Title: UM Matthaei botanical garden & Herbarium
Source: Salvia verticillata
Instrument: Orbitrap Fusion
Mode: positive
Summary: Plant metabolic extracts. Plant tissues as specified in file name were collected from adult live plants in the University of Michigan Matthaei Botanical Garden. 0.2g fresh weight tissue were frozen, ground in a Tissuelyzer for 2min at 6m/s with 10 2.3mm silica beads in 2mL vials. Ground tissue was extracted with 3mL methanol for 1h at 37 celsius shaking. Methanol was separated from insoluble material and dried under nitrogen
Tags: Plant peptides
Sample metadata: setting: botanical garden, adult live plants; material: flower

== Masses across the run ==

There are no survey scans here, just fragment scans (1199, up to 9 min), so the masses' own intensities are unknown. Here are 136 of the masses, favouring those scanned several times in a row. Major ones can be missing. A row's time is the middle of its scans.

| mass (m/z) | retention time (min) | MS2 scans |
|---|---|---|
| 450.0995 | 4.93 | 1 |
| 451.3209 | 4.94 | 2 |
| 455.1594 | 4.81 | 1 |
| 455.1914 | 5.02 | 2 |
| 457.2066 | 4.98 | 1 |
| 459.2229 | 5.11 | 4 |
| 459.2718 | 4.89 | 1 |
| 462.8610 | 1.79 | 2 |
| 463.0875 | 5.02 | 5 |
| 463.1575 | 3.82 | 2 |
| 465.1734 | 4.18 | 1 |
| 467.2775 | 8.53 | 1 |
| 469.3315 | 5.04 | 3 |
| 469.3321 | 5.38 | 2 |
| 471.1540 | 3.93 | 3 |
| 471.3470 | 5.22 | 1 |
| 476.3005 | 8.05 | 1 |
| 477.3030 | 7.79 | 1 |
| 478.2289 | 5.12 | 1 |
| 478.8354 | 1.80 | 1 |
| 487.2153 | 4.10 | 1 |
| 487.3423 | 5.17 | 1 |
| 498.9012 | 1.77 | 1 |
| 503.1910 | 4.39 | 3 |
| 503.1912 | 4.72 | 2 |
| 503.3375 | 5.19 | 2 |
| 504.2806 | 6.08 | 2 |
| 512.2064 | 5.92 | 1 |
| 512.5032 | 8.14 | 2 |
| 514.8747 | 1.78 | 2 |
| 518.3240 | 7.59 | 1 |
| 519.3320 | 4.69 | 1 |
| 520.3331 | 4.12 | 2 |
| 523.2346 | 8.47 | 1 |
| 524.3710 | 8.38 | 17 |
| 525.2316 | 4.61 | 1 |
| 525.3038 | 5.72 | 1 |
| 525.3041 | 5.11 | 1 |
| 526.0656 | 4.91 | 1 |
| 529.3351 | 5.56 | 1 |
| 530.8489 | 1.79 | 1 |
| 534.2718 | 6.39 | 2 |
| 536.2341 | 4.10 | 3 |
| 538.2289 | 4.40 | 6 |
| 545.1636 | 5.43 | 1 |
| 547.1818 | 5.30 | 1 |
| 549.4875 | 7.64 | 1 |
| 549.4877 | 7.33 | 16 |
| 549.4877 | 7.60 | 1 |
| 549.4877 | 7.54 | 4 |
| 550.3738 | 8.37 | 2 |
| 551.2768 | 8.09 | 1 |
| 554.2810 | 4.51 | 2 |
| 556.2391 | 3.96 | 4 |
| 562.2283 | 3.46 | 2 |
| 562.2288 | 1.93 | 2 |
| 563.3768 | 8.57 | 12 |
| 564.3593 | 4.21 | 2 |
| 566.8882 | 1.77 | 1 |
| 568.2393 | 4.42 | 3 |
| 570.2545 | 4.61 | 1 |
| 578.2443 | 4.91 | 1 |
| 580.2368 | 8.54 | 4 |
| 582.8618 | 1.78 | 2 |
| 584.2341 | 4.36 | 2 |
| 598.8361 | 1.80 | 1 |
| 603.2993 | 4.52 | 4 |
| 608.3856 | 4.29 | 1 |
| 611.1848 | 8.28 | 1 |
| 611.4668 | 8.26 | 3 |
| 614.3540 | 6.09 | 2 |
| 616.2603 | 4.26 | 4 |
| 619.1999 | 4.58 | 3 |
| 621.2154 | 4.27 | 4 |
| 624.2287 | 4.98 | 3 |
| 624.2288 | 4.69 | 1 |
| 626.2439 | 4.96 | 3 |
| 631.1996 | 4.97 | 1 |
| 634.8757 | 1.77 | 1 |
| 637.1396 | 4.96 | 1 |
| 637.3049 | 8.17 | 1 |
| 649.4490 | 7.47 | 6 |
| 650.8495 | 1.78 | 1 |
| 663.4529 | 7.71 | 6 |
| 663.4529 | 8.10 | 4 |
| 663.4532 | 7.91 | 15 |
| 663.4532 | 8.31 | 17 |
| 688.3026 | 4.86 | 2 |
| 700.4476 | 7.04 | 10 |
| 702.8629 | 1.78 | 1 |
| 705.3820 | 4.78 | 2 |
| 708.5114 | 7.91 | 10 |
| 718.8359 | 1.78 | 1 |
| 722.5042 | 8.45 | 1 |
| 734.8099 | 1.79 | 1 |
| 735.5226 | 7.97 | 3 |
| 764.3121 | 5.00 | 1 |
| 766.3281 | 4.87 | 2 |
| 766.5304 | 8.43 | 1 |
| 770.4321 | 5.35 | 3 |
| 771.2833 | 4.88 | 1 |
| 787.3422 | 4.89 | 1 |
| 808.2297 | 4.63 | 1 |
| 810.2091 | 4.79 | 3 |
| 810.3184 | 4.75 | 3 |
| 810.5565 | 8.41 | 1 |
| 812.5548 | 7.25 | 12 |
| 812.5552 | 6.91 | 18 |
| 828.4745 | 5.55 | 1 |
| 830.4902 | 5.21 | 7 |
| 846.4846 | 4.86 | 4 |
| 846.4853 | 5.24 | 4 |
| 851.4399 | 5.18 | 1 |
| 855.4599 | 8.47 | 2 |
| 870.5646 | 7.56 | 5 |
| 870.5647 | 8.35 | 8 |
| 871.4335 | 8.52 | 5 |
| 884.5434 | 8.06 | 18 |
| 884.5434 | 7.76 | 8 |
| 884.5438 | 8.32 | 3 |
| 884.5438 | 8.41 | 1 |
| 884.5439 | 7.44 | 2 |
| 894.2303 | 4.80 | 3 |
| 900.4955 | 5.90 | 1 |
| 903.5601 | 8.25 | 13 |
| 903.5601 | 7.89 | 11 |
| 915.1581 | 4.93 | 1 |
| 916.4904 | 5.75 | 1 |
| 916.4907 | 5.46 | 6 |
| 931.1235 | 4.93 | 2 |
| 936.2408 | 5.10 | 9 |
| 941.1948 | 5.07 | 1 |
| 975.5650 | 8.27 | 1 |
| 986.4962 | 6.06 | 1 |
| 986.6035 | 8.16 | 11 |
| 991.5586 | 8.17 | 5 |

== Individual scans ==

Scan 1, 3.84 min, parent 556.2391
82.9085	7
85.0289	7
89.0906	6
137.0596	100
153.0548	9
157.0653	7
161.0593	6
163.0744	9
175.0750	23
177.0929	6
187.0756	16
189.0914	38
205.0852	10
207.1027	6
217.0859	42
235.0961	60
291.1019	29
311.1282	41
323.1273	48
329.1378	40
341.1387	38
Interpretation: [M+NH4]+ of C26H34O12; a weak lead is COc1cc(C2OCC(C(O)c3ccc(OC4OC(CO)C(O)C(O)C4O)c(OC)c3)C2CO)ccc1O or something close to it. Class: Lignan glycosides.

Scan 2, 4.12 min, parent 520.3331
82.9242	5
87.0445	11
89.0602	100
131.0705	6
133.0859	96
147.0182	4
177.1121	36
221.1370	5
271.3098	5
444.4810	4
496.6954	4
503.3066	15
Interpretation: [M+NH4]+, C22H46O12, OCCOCCOCCOCCOCCOCCOCCOCCOCCOCCOCCO, undecaethylene glycol [level 2] No standard was run, so an isomer is possible. Belongs to Organic oxygen compounds / Organooxygen compounds.

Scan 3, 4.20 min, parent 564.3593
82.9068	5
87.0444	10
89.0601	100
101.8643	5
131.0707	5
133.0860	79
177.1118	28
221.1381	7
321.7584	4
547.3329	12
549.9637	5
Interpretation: Level 3: C24H50O13 | [M+NH4]+ | dodecaethylene glycol or isomer | C(COCCOCCO)OCCOCCOCCOCCOCCOCCOCCOCCOCCO. Belongs to Organic oxygen compounds > Organooxygen compounds.

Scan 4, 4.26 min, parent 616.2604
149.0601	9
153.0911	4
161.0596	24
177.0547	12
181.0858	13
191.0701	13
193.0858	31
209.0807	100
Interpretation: [M+NH4]+ of C28H38O14; a weak lead is COc1cc(C=CCO)cc(OC)c1OC(CO)C(O)c1cc(OC)c(OC2OC(CO)C(O)C(O)C2O)c(OC)c1 or something close to it. Class: Lignan glycosides.
Possible structures for C28H38O14 [M+NH4]+ (probability):
  0.11 COc1cc(C=CCO)cc(OC)c1OC(CO)C(O)c1cc(OC)c(OC2OC(CO)C(O)C(O)C2O)c(OC)c1
  0.09 COc1cc(C(O)C(COC2OC(CO)C(O)C(O)C2O)Oc2c(OC)cc(C=CCO)cc2OC)cc(OC)c1O
  0.04 COc1cc(C(O)C(CO)Oc2c(OC)cc(C=CCOC3OC(CO)C(O)C(O)C3O)cc2OC)cc(OC)c1O
  0.03 COc1cc(C(O)C(COC2C(O)OC(CO)C(O)C2O)Oc2c(OC)cc(C=CCO)cc2OC)cc(OC)c1O
  0.73 something else

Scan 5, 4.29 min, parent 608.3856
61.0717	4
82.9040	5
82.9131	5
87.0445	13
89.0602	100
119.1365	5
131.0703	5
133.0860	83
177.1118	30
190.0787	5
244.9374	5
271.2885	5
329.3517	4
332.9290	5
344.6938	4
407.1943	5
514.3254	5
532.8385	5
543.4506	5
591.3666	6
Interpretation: HO-PEG13-OH, OCCOCCOCCOCCOCCOCCOCCOCCOCCOCCOCCOCCOCCO; C26H54O14, [M+NH4]+. No standard was run. Class: Organooxygen compounds.
Possible structures for C26H54O14 [M+NH4]+ (probability):
  0.94 HO-PEG13-OH, OCCOCCOCCOCCOCCOCCOCCOCCOCCOCCOCCOCCOCCO
  0.06 something else

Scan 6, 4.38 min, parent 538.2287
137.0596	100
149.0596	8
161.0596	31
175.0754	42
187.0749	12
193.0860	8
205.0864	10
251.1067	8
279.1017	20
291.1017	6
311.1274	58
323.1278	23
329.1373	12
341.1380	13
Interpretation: Neutral formula C26H32O11 ([M+NH4]+); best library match Dehydrodiconiferyl alcohol 4-O-beta-D-glucopyranoside, SMILES COc1cc(C2Oc3c(OC)cc(C=CCO)cc3C2CO)ccc1OC1OC(CO)C(O)C(O)C1O. Regioisomers cannot be ruled out by MS2. (Phenylpropanoids and polyketides > 2-arylbenzofuran flavonoids)

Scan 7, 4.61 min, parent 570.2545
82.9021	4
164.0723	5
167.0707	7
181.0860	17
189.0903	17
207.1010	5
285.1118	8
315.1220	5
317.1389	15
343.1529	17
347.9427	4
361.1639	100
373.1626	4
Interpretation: [M+NH4]+ of C27H36O12; a weak lead is COc1cc(C2Oc3c(OC)cc(CCCO)cc3C2COC2OC(CO)C(O)C(O)C2O)cc(OC)c1O or something close to it. Class: 2-arylbenzofuran flavonoids.

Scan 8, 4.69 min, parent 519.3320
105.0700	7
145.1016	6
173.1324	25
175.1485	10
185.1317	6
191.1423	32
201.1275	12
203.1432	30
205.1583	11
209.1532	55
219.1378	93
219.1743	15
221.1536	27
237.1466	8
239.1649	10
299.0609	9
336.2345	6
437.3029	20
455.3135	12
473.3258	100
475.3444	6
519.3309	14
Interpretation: [M+H]+ of C30H46O7; a weak lead is CC1(C)CCC2(C(=O)O)CCC3(C)C(=CCC4C5(C)CC(O)C(O)C(C)(C(=O)O)C5CCC43C)C2C1O or something close to it.

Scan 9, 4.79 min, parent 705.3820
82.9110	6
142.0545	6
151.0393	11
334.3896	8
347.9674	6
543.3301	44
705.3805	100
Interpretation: Mass differences fit C6H10O5 to 543.3301. [M+Na]+ of C36H58O12; a weak lead is CC1(C)CCC2(C(=O)OC3OC(CO)C(O)C(O)C3O)CCC3(C)C(=CCC4C5(C)CC(O)C(O)C(C)(CO)C5C(O)CC43C)C2C1O or something close to it.
Possible structures for C36H58O12 [M+Na]+ (probability):
  0.11 CC1(C)CCC2(C(=O)OC3OC(CO)C(O)C(O)C3O)CCC3(C)C(=CCC4C5(C)CC(O)C(O)C(C)(CO)C5C(O)CC43C)C2C1O
  0.07 CC1(C)CCC2(C(=O)OC3OC(CO)C(O)C(O)C3O)CCC3(C)C(=CCC4C5(C)CC(O)C(O)C(CO)(CO)C5CCC43C)C2C1O
  0.04 CC1CCC2(C(=O)OC3OC(CO)C(O)C(O)C3O)CCC3(C)C(=CCC4C5(C)CC(O)C(O)C(CO)(CO)C5CCC43C)C2C1(C)O
  0.78 something else

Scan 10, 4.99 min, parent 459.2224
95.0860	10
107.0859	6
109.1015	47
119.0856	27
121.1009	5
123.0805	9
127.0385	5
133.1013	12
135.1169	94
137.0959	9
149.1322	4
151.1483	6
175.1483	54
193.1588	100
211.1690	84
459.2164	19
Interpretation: Mass differences fit C12H20O10 to 135.1169. [M+H]+ of C22H34O10; a weak lead is CC1=CC(=O)CC(C)(C)C1CCC(C)OC1OC(COC(=O)CC(=O)O)C(O)C(O)C1O or something close to it. Class: Fatty Acyls.

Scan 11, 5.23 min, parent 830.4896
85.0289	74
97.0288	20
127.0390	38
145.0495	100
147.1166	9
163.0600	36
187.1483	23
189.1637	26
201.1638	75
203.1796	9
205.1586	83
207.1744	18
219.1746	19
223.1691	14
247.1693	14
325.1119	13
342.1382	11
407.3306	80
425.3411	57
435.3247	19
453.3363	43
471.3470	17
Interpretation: [M+NH4]+ of C42H68O15; a weak lead is CC1(C)CCC2(C(=O)OC3OC(CO)C(O)C(O)C3OC3OC(CO)C(O)C(O)C3O)CCC3(C)C(=CCC4C5(C)CC(O)C(O)C(C)(C)C5CCC43C)C2C1O or something close to it. Class: Prenol lipids.
Possible structures for C42H68O15 [M+NH4]+ (probability):
  0.33 CC1(C)CCC2(C(=O)OC3OC(CO)C(O)C(O)C3OC3OC(CO)C(O)C(O)C3O)CCC3(C)C(=CCC4C5(C)CC(O)C(O)C(C)(C)C5CCC43C)C2C1O
  0.03 CC1(C)CCC2(C(=O)OC3OC(COC4OC(CO)C(O)C(O)C4O)C(O)C(O)C3O)CCC3(C)C(=CCC4C5(C)CC(O)C(O)C(C)(C)C5CCC43C)C2C1O
  0.64 something else

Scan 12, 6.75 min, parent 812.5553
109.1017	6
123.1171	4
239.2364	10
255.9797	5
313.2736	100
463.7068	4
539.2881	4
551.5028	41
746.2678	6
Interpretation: [M+NH4]+ of SQDG 16:0_16:0, C41H78O12S (rule-based lipid annotation). Branching and the place of the chain on the backbone are not determined.

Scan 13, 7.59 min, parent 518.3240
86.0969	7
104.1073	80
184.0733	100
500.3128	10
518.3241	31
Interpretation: [M+H]+ of LPC 18:3, C26H48NO7P (rule-based lipid annotation).

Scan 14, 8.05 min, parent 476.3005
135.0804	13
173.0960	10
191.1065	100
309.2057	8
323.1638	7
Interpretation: Likely CCCCOCCOCC(O)COc1ccc(C(C)(C)c2ccc(OCC3CO3)cc2)cc1 (C27H38O6, [M+NH4]+). Class: Benzene and substituted derivatives.
Possible structures for C27H38O6 [M+NH4]+ (probability):
  0.78 CCCCOCCOCC(O)COc1ccc(C(C)(C)c2ccc(OCC3CO3)cc2)cc1
  0.22 something else

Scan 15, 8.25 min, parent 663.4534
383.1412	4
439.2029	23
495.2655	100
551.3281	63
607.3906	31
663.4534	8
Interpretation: Tris(2,4-di-tert-butylphenyl)phosphate, C42H63O4P, [M+H]+, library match (level 2). SMILES O(c1ccc(C(C)(C)C)cc1C(C)(C)C)P(=O)(Oc1ccc(C(C)(C)C)cc1C(C)(C)C)Oc1ccc(C(C)(C)C)cc1C(C)(C)C. Compound class: Organic acids and derivatives > Organic phosphoric acids and derivatives.

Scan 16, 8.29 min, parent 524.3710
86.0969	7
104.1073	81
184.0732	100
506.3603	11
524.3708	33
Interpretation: [M+H]+ of LPC 18:0, C26H54NO7P (rule-based lipid annotation).

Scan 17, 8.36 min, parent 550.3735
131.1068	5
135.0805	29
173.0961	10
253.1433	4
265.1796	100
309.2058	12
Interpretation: [M+NH4]+ of C31H48O7; best candidate, uncertain: CCCCOCCOCC(O)COc1ccc(C(C)(C)c2ccc(OCC(O)COCCCC)cc2)cc1. Class: Benzene and substituted derivatives.
Possible structures for C31H48O7 [M+NH4]+ (probability):
  0.65 CCCCOCCOCC(O)COc1ccc(C(C)(C)c2ccc(OCC(O)COCCCC)cc2)cc1
  0.03 CC(C)COCCOCC(O)COc1ccc(C(C)(C)c2ccc(OCC(O)COCC(C)C)cc2)cc1 (in silico)
  0.32 something else

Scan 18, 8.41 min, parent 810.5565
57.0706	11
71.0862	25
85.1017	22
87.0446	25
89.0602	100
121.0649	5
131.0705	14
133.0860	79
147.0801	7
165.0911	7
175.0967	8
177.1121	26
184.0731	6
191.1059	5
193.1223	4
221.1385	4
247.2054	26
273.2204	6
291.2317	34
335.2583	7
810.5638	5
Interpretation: [M+NH4]+ of C41H76O14; a weak lead is CCCCCCCCCc1ccc(OCCOCCOCCOCCOCCOCCOCCOCCOCCOCCOCCOCCOCCO)cc1 or something close to it.
Possible structures for C41H76O14 [M+NH4]+ (probability):
  0.23 CCCCCCCCCc1ccc(OCCOCCOCCOCCOCCOCCOCCOCCOCCOCCOCCOCCOCCO)cc1
  0.05 CCCCCCC(C)(C)c1ccc(OCCOCCOCCOCCOCCOCCOCCOCCOCCOCCOCCOCCOCCO)cc1
  0.05 CCC(C)CCC(CC)c1ccc(OCCOCCOCCOCCOCCOCCOCCOCCOCCOCCOCCOCCOCCO)cc1
  0.03 CCCCCC(C)(CC)c1ccc(OCCOCCOCCOCCOCCOCCOCCOCCOCCOCCOCCOCCOCCO)cc1
  0.64 something else

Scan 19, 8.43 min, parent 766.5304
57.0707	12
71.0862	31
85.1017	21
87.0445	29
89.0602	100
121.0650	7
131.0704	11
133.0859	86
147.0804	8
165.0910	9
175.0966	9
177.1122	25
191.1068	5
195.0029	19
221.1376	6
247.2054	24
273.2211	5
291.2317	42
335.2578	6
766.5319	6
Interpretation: [M+NH4]+ of C39H72O13; a weak lead is CCCCCCCCCc1ccc(OCCOCCOCCOCCOCCOCCOCCOCCOCCOCCOCCOCCO)cc1 or something close to it.
Possible structures for C39H72O13 [M+NH4]+ (probability):
  0.33 CCCCCCCCCc1ccc(OCCOCCOCCOCCOCCOCCOCCOCCOCCOCCOCCOCCO)cc1
  0.04 CCCCCCC(C)(C)c1ccc(OCCOCCOCCOCCOCCOCCOCCOCCOCCOCCOCCOCCO)cc1
  0.63 something else

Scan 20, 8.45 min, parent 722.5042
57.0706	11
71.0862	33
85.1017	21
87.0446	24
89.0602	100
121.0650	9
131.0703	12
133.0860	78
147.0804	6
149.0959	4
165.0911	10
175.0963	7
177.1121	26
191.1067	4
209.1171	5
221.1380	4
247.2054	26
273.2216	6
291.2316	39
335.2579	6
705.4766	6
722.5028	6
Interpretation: [M+NH4]+ of C37H68O12; a weak lead is CCCCCCCCCc1ccc(OCCOCCOCCOCCOCCOCCOCCOCCOCCOCCOCCO)cc1 or something close to it. Class: Phenol ethers.
Possible structures for C37H68O12 [M+NH4]+ (probability):
  0.37 CCCCCCCCCc1ccc(OCCOCCOCCOCCOCCOCCOCCOCCOCCOCCOCCO)cc1
  0.11 CCCCCCC(C)(C)c1ccc(OCCOCCOCCOCCOCCOCCOCCOCCOCCOCCOCCO)cc1
  0.06 CCC(C)CCC(CC)c1ccc(OCCOCCOCCOCCOCCOCCOCCOCCOCCOCCOCCO)cc1
  0.46 something else

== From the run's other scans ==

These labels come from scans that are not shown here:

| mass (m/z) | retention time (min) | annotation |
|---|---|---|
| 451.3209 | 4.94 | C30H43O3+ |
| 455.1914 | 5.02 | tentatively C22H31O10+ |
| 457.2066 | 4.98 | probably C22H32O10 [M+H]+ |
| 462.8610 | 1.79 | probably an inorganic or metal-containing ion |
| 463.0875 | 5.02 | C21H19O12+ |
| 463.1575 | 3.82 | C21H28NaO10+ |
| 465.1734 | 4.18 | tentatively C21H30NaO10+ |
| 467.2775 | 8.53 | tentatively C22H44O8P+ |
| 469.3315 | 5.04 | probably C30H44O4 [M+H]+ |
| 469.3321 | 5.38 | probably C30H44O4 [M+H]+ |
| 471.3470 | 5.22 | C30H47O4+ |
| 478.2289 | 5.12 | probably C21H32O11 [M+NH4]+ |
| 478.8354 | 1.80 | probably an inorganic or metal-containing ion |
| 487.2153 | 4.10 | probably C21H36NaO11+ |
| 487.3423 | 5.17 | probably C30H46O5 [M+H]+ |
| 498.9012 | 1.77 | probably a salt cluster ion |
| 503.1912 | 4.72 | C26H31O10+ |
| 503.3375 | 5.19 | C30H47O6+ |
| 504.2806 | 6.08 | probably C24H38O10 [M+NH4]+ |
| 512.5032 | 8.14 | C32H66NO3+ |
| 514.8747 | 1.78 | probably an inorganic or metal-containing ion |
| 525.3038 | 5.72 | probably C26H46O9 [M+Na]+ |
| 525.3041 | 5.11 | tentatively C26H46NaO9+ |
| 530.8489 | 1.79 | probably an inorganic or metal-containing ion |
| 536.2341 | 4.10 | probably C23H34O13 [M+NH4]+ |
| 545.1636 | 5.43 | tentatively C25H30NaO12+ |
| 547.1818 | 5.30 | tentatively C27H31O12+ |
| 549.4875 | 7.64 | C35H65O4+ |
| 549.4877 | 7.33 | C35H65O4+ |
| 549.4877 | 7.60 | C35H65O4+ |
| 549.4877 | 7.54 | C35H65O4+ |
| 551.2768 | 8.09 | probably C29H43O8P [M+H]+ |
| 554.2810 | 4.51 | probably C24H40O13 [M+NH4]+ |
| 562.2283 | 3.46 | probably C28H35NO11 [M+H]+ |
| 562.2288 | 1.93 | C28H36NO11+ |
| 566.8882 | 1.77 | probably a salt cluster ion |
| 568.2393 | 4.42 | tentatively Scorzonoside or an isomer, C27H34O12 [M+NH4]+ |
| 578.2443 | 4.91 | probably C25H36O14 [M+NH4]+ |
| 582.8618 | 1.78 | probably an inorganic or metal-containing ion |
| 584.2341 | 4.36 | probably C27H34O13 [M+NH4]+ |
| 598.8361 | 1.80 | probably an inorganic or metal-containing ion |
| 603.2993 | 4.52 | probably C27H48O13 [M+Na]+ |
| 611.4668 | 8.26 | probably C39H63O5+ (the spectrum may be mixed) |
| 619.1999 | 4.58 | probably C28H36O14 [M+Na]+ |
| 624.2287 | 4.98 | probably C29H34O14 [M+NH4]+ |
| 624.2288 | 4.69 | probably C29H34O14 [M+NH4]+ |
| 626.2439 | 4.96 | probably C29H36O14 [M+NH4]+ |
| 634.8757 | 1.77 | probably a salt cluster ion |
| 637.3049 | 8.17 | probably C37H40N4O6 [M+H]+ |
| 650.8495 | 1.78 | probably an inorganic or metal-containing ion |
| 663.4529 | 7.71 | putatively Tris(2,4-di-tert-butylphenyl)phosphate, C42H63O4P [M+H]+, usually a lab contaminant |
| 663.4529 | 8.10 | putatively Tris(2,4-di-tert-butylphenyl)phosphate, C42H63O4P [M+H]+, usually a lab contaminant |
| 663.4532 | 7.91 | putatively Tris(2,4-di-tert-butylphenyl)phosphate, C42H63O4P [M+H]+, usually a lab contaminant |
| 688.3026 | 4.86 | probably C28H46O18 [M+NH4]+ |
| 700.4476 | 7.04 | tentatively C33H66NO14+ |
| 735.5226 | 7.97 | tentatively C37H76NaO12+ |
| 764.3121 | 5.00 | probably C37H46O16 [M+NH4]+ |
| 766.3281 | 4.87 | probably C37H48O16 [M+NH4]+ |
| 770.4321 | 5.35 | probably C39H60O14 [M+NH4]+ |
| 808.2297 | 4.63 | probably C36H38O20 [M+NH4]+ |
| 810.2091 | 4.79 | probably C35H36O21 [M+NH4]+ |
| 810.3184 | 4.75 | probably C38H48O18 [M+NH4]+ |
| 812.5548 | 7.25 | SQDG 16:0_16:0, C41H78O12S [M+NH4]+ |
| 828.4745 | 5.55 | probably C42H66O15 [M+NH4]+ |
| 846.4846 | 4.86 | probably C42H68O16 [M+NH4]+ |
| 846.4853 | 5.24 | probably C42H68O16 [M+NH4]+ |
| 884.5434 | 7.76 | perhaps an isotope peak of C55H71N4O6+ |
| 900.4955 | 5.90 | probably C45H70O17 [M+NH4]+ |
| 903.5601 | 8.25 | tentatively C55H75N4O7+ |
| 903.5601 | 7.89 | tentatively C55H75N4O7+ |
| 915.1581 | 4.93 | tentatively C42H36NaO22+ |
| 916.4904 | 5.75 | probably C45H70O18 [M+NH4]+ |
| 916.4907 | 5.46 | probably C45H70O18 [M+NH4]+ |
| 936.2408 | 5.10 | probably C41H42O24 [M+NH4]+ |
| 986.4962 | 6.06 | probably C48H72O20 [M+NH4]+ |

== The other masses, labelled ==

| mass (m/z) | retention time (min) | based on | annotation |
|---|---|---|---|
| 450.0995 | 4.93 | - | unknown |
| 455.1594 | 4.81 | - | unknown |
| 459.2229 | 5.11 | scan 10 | tentatively CC1=CC(=O)CC(C)(C)C1CCC(C)OC1OC(COC(=O)CC(=O)O)C(O)C(O)C1O or an isomer, C22H34O10 [M+H]+ |
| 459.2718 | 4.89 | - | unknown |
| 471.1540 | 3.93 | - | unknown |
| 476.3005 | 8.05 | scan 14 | likely CCCCOCCOCC(O)COc1ccc(C(C)(C)c2ccc(OCC3CO3)cc2)cc1, C27H38O6 [M+NH4]+, usually a lab contaminant |
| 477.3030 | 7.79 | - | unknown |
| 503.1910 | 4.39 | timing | probably [M+H-H2O]+ of the molecule that gives 538.2289 (C26H32O11) |
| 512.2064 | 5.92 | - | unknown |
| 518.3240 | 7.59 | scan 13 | LPC 18:3, C26H48NO7P [M+H]+ |
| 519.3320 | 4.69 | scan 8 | tentatively CC1(C)CCC2(C(=O)O)CCC3(C)C(=CCC4C5(C)CC(O)C(O)C(C)(C(=O)O)C5CCC43C)C2C1O or an isomer, C30H46O7 [M+H]+ |
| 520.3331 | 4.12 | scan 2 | putatively undecaethylene glycol, C22H46O12 [M+NH4]+, usually a lab contaminant |
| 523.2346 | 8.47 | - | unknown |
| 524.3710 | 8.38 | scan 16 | LPC 18:0, C26H54NO7P [M+H]+ |
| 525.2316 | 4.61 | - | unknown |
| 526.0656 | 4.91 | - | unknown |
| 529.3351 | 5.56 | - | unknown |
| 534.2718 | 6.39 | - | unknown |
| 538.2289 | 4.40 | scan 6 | putatively Dehydrodiconiferyl alcohol 4-O-beta-D-glucopyranoside or an isomer, C26H32O11 [M+NH4]+ |
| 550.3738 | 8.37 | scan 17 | tentatively CCCCOCCOCC(O)COc1ccc(C(C)(C)c2ccc(OCC(O)COCCCC)cc2)cc1, C31H48O7 [M+NH4]+, usually a lab contaminant |
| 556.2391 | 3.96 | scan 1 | tentatively COc1cc(C2OCC(C(O)c3ccc(OC4OC(CO)C(O)C(O)C4O)c(OC)c3)C2CO)ccc1O or an isomer, C26H34O12 [M+NH4]+ |
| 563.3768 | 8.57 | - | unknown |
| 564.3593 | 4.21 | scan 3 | tentatively dodecaethylene glycol or an isomer, C24H50O13 [M+NH4]+, usually a lab contaminant |
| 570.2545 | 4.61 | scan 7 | tentatively COc1cc(C2Oc3c(OC)cc(CCCO)cc3C2COC2OC(CO)C(O)C(O)C2O)cc(OC)c1O or an isomer, C27H36O12 [M+NH4]+ |
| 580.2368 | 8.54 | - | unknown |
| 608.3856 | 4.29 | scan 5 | HO-PEG13-OH, C26H54O14 [M+NH4]+, usually a lab contaminant |
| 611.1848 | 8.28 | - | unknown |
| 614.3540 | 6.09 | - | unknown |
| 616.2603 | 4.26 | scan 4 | tentatively COc1cc(C=CCO)cc(OC)c1OC(CO)C(O)c1cc(OC)c(OC2OC(CO)C(O)C(O)C2O)c(OC)c1 or an isomer, C28H38O14 [M+NH4]+ |
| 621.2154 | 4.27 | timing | probably [M+Na]+ of the molecule that gives 616.2603 (C28H38O14) |
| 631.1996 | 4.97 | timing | probably [M+Na]+ of the molecule that gives 626.2439 (C29H36O14) |
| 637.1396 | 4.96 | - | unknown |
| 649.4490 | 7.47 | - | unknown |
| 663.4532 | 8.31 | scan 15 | putatively Tris(2,4-di-tert-butylphenyl)phosphate, C42H63O4P [M+H]+, usually a lab contaminant |
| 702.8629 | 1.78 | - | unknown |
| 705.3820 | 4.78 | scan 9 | tentatively CC1(C)CCC2(C(=O)OC3OC(CO)C(O)C(O)C3O)CCC3(C)C(=CCC4C5(C)CC(O)C(O)C(C)(CO)C5C(O)CC43C)C2C1O or an isomer, C36H58O12 [M+Na]+ |
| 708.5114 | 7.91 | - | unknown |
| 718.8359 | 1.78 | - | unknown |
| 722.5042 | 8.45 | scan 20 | tentatively CCCCCCCCCc1ccc(OCCOCCOCCOCCOCCOCCOCCOCCOCCOCCOCCO)cc1 or an isomer, C37H68O12 [M+NH4]+, usually a lab contaminant |
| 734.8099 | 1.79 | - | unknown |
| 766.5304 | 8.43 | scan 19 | tentatively CCCCCCCCCc1ccc(OCCOCCOCCOCCOCCOCCOCCOCCOCCOCCOCCOCCO)cc1 or an isomer, C39H72O13 [M+NH4]+, usually a lab contaminant |
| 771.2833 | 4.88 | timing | probably [M+Na]+ of the molecule that gives 766.3281 (C37H48O16) |
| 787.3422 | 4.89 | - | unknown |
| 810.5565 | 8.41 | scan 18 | tentatively CCCCCCCCCc1ccc(OCCOCCOCCOCCOCCOCCOCCOCCOCCOCCOCCOCCOCCO)cc1 or an isomer, C41H76O14 [M+NH4]+, usually a lab contaminant |
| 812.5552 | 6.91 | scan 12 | SQDG 16:0_16:0, C41H78O12S [M+NH4]+ |
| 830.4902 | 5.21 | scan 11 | tentatively CC1(C)CCC2(C(=O)OC3OC(CO)C(O)C(O)C3OC3OC(CO)C(O)C(O)C3O)CCC3(C)C(=CCC4C5(C)CC(O)C(O)C(C)(C)C5CCC43C)C2C1O or an isomer, C42H68O15 [M+NH4]+ |
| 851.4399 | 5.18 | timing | probably [M+Na]+ of the molecule that gives 846.4853 (C42H68O16) |
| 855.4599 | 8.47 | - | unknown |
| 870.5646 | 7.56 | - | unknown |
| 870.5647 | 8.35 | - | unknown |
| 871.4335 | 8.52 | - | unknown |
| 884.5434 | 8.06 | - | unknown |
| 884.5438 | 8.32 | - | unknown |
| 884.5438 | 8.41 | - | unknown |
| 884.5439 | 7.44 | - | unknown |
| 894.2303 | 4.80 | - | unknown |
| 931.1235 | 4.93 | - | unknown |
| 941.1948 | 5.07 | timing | probably [M+Na]+ of the molecule that gives 936.2408 (C41H42O24) |
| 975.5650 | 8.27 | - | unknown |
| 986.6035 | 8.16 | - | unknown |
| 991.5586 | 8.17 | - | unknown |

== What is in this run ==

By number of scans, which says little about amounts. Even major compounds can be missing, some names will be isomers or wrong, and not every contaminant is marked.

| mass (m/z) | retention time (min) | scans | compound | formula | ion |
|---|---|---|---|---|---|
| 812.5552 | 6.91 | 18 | SQDG 16:0_16:0 | C41H78O12S | [M+NH4]+ |
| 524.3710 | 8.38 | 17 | LPC 18:0 | C26H54NO7P | [M+H]+ |
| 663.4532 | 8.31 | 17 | putatively Tris(2,4-di-tert-butylphenyl)phosphate, usually a lab contaminant | C42H63O4P | [M+H]+ |
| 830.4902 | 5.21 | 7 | tentatively CC1(C)CCC2(C(=O)OC3OC(CO)C(O)C(O)C3OC3OC(CO)C(O)C(O)C3O)CCC3(C)C(=CCC4C5(C)CC(O)C(O)C(C)(C)C5CCC43C)C2C1O or an isomer | C42H68O15 | [M+NH4]+ |
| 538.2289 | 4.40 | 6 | putatively Dehydrodiconiferyl alcohol 4-O-beta-D-glucopyranoside or an isomer | C26H32O11 | [M+NH4]+ |
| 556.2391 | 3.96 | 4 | tentatively COc1cc(C2OCC(C(O)c3ccc(OC4OC(CO)C(O)C(O)C4O)c(OC)c3)C2CO)ccc1O or an isomer | C26H34O12 | [M+NH4]+ |
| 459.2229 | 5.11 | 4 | tentatively CC1=CC(=O)CC(C)(C)C1CCC(C)OC1OC(COC(=O)CC(=O)O)C(O)C(O)C1O or an isomer | C22H34O10 | [M+H]+ |
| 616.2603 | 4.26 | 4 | tentatively COc1cc(C=CCO)cc(OC)c1OC(CO)C(O)c1cc(OC)c(OC2OC(CO)C(O)C(O)C2O)c(OC)c1 or an isomer | C28H38O14 | [M+NH4]+ |
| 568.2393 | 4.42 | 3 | tentatively Scorzonoside or an isomer | C27H34O12 | [M+NH4]+ |
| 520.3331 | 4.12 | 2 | putatively undecaethylene glycol, usually a lab contaminant | C22H46O12 | [M+NH4]+ |
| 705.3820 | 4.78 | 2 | tentatively CC1(C)CCC2(C(=O)OC3OC(CO)C(O)C(O)C3O)CCC3(C)C(=CCC4C5(C)CC(O)C(O)C(C)(CO)C5C(O)CC43C)C2C1O or an isomer | C36H58O12 | [M+Na]+ |
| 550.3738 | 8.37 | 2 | tentatively CCCCOCCOCC(O)COc1ccc(C(C)(C)c2ccc(OCC(O)COCCCC)cc2)cc1, usually a lab contaminant | C31H48O7 | [M+NH4]+ |
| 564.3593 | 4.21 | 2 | tentatively dodecaethylene glycol or an isomer, usually a lab contaminant | C24H50O13 | [M+NH4]+ |
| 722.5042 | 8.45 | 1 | tentatively CCCCCCCCCc1ccc(OCCOCCOCCOCCOCCOCCOCCOCCOCCOCCOCCO)cc1 or an isomer, usually a lab contaminant | C37H68O12 | [M+NH4]+ |
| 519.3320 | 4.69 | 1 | tentatively CC1(C)CCC2(C(=O)O)CCC3(C)C(=CCC4C5(C)CC(O)C(O)C(C)(C(=O)O)C5CCC43C)C2C1O or an isomer | C30H46O7 | [M+H]+ |
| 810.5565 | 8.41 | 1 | tentatively CCCCCCCCCc1ccc(OCCOCCOCCOCCOCCOCCOCCOCCOCCOCCOCCOCCOCCO)cc1 or an isomer, usually a lab contaminant | C41H76O14 | [M+NH4]+ |
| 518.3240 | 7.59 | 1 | LPC 18:3 | C26H48NO7P | [M+H]+ |
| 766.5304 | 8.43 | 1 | tentatively CCCCCCCCCc1ccc(OCCOCCOCCOCCOCCOCCOCCOCCOCCOCCOCCOCCO)cc1 or an isomer, usually a lab contaminant | C39H72O13 | [M+NH4]+ |
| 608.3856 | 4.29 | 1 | HO-PEG13-OH, usually a lab contaminant | C26H54O14 | [M+NH4]+ |
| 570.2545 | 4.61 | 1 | tentatively COc1cc(C2Oc3c(OC)cc(CCCO)cc3C2COC2OC(CO)C(O)C(O)C2O)cc(OC)c1O or an isomer | C27H36O12 | [M+NH4]+ |
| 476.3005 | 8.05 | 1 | likely CCCCOCCOCC(O)COc1ccc(C(C)(C)c2ccc(OCC3CO3)cc2)cc1, usually a lab contaminant | C27H38O6 | [M+NH4]+ |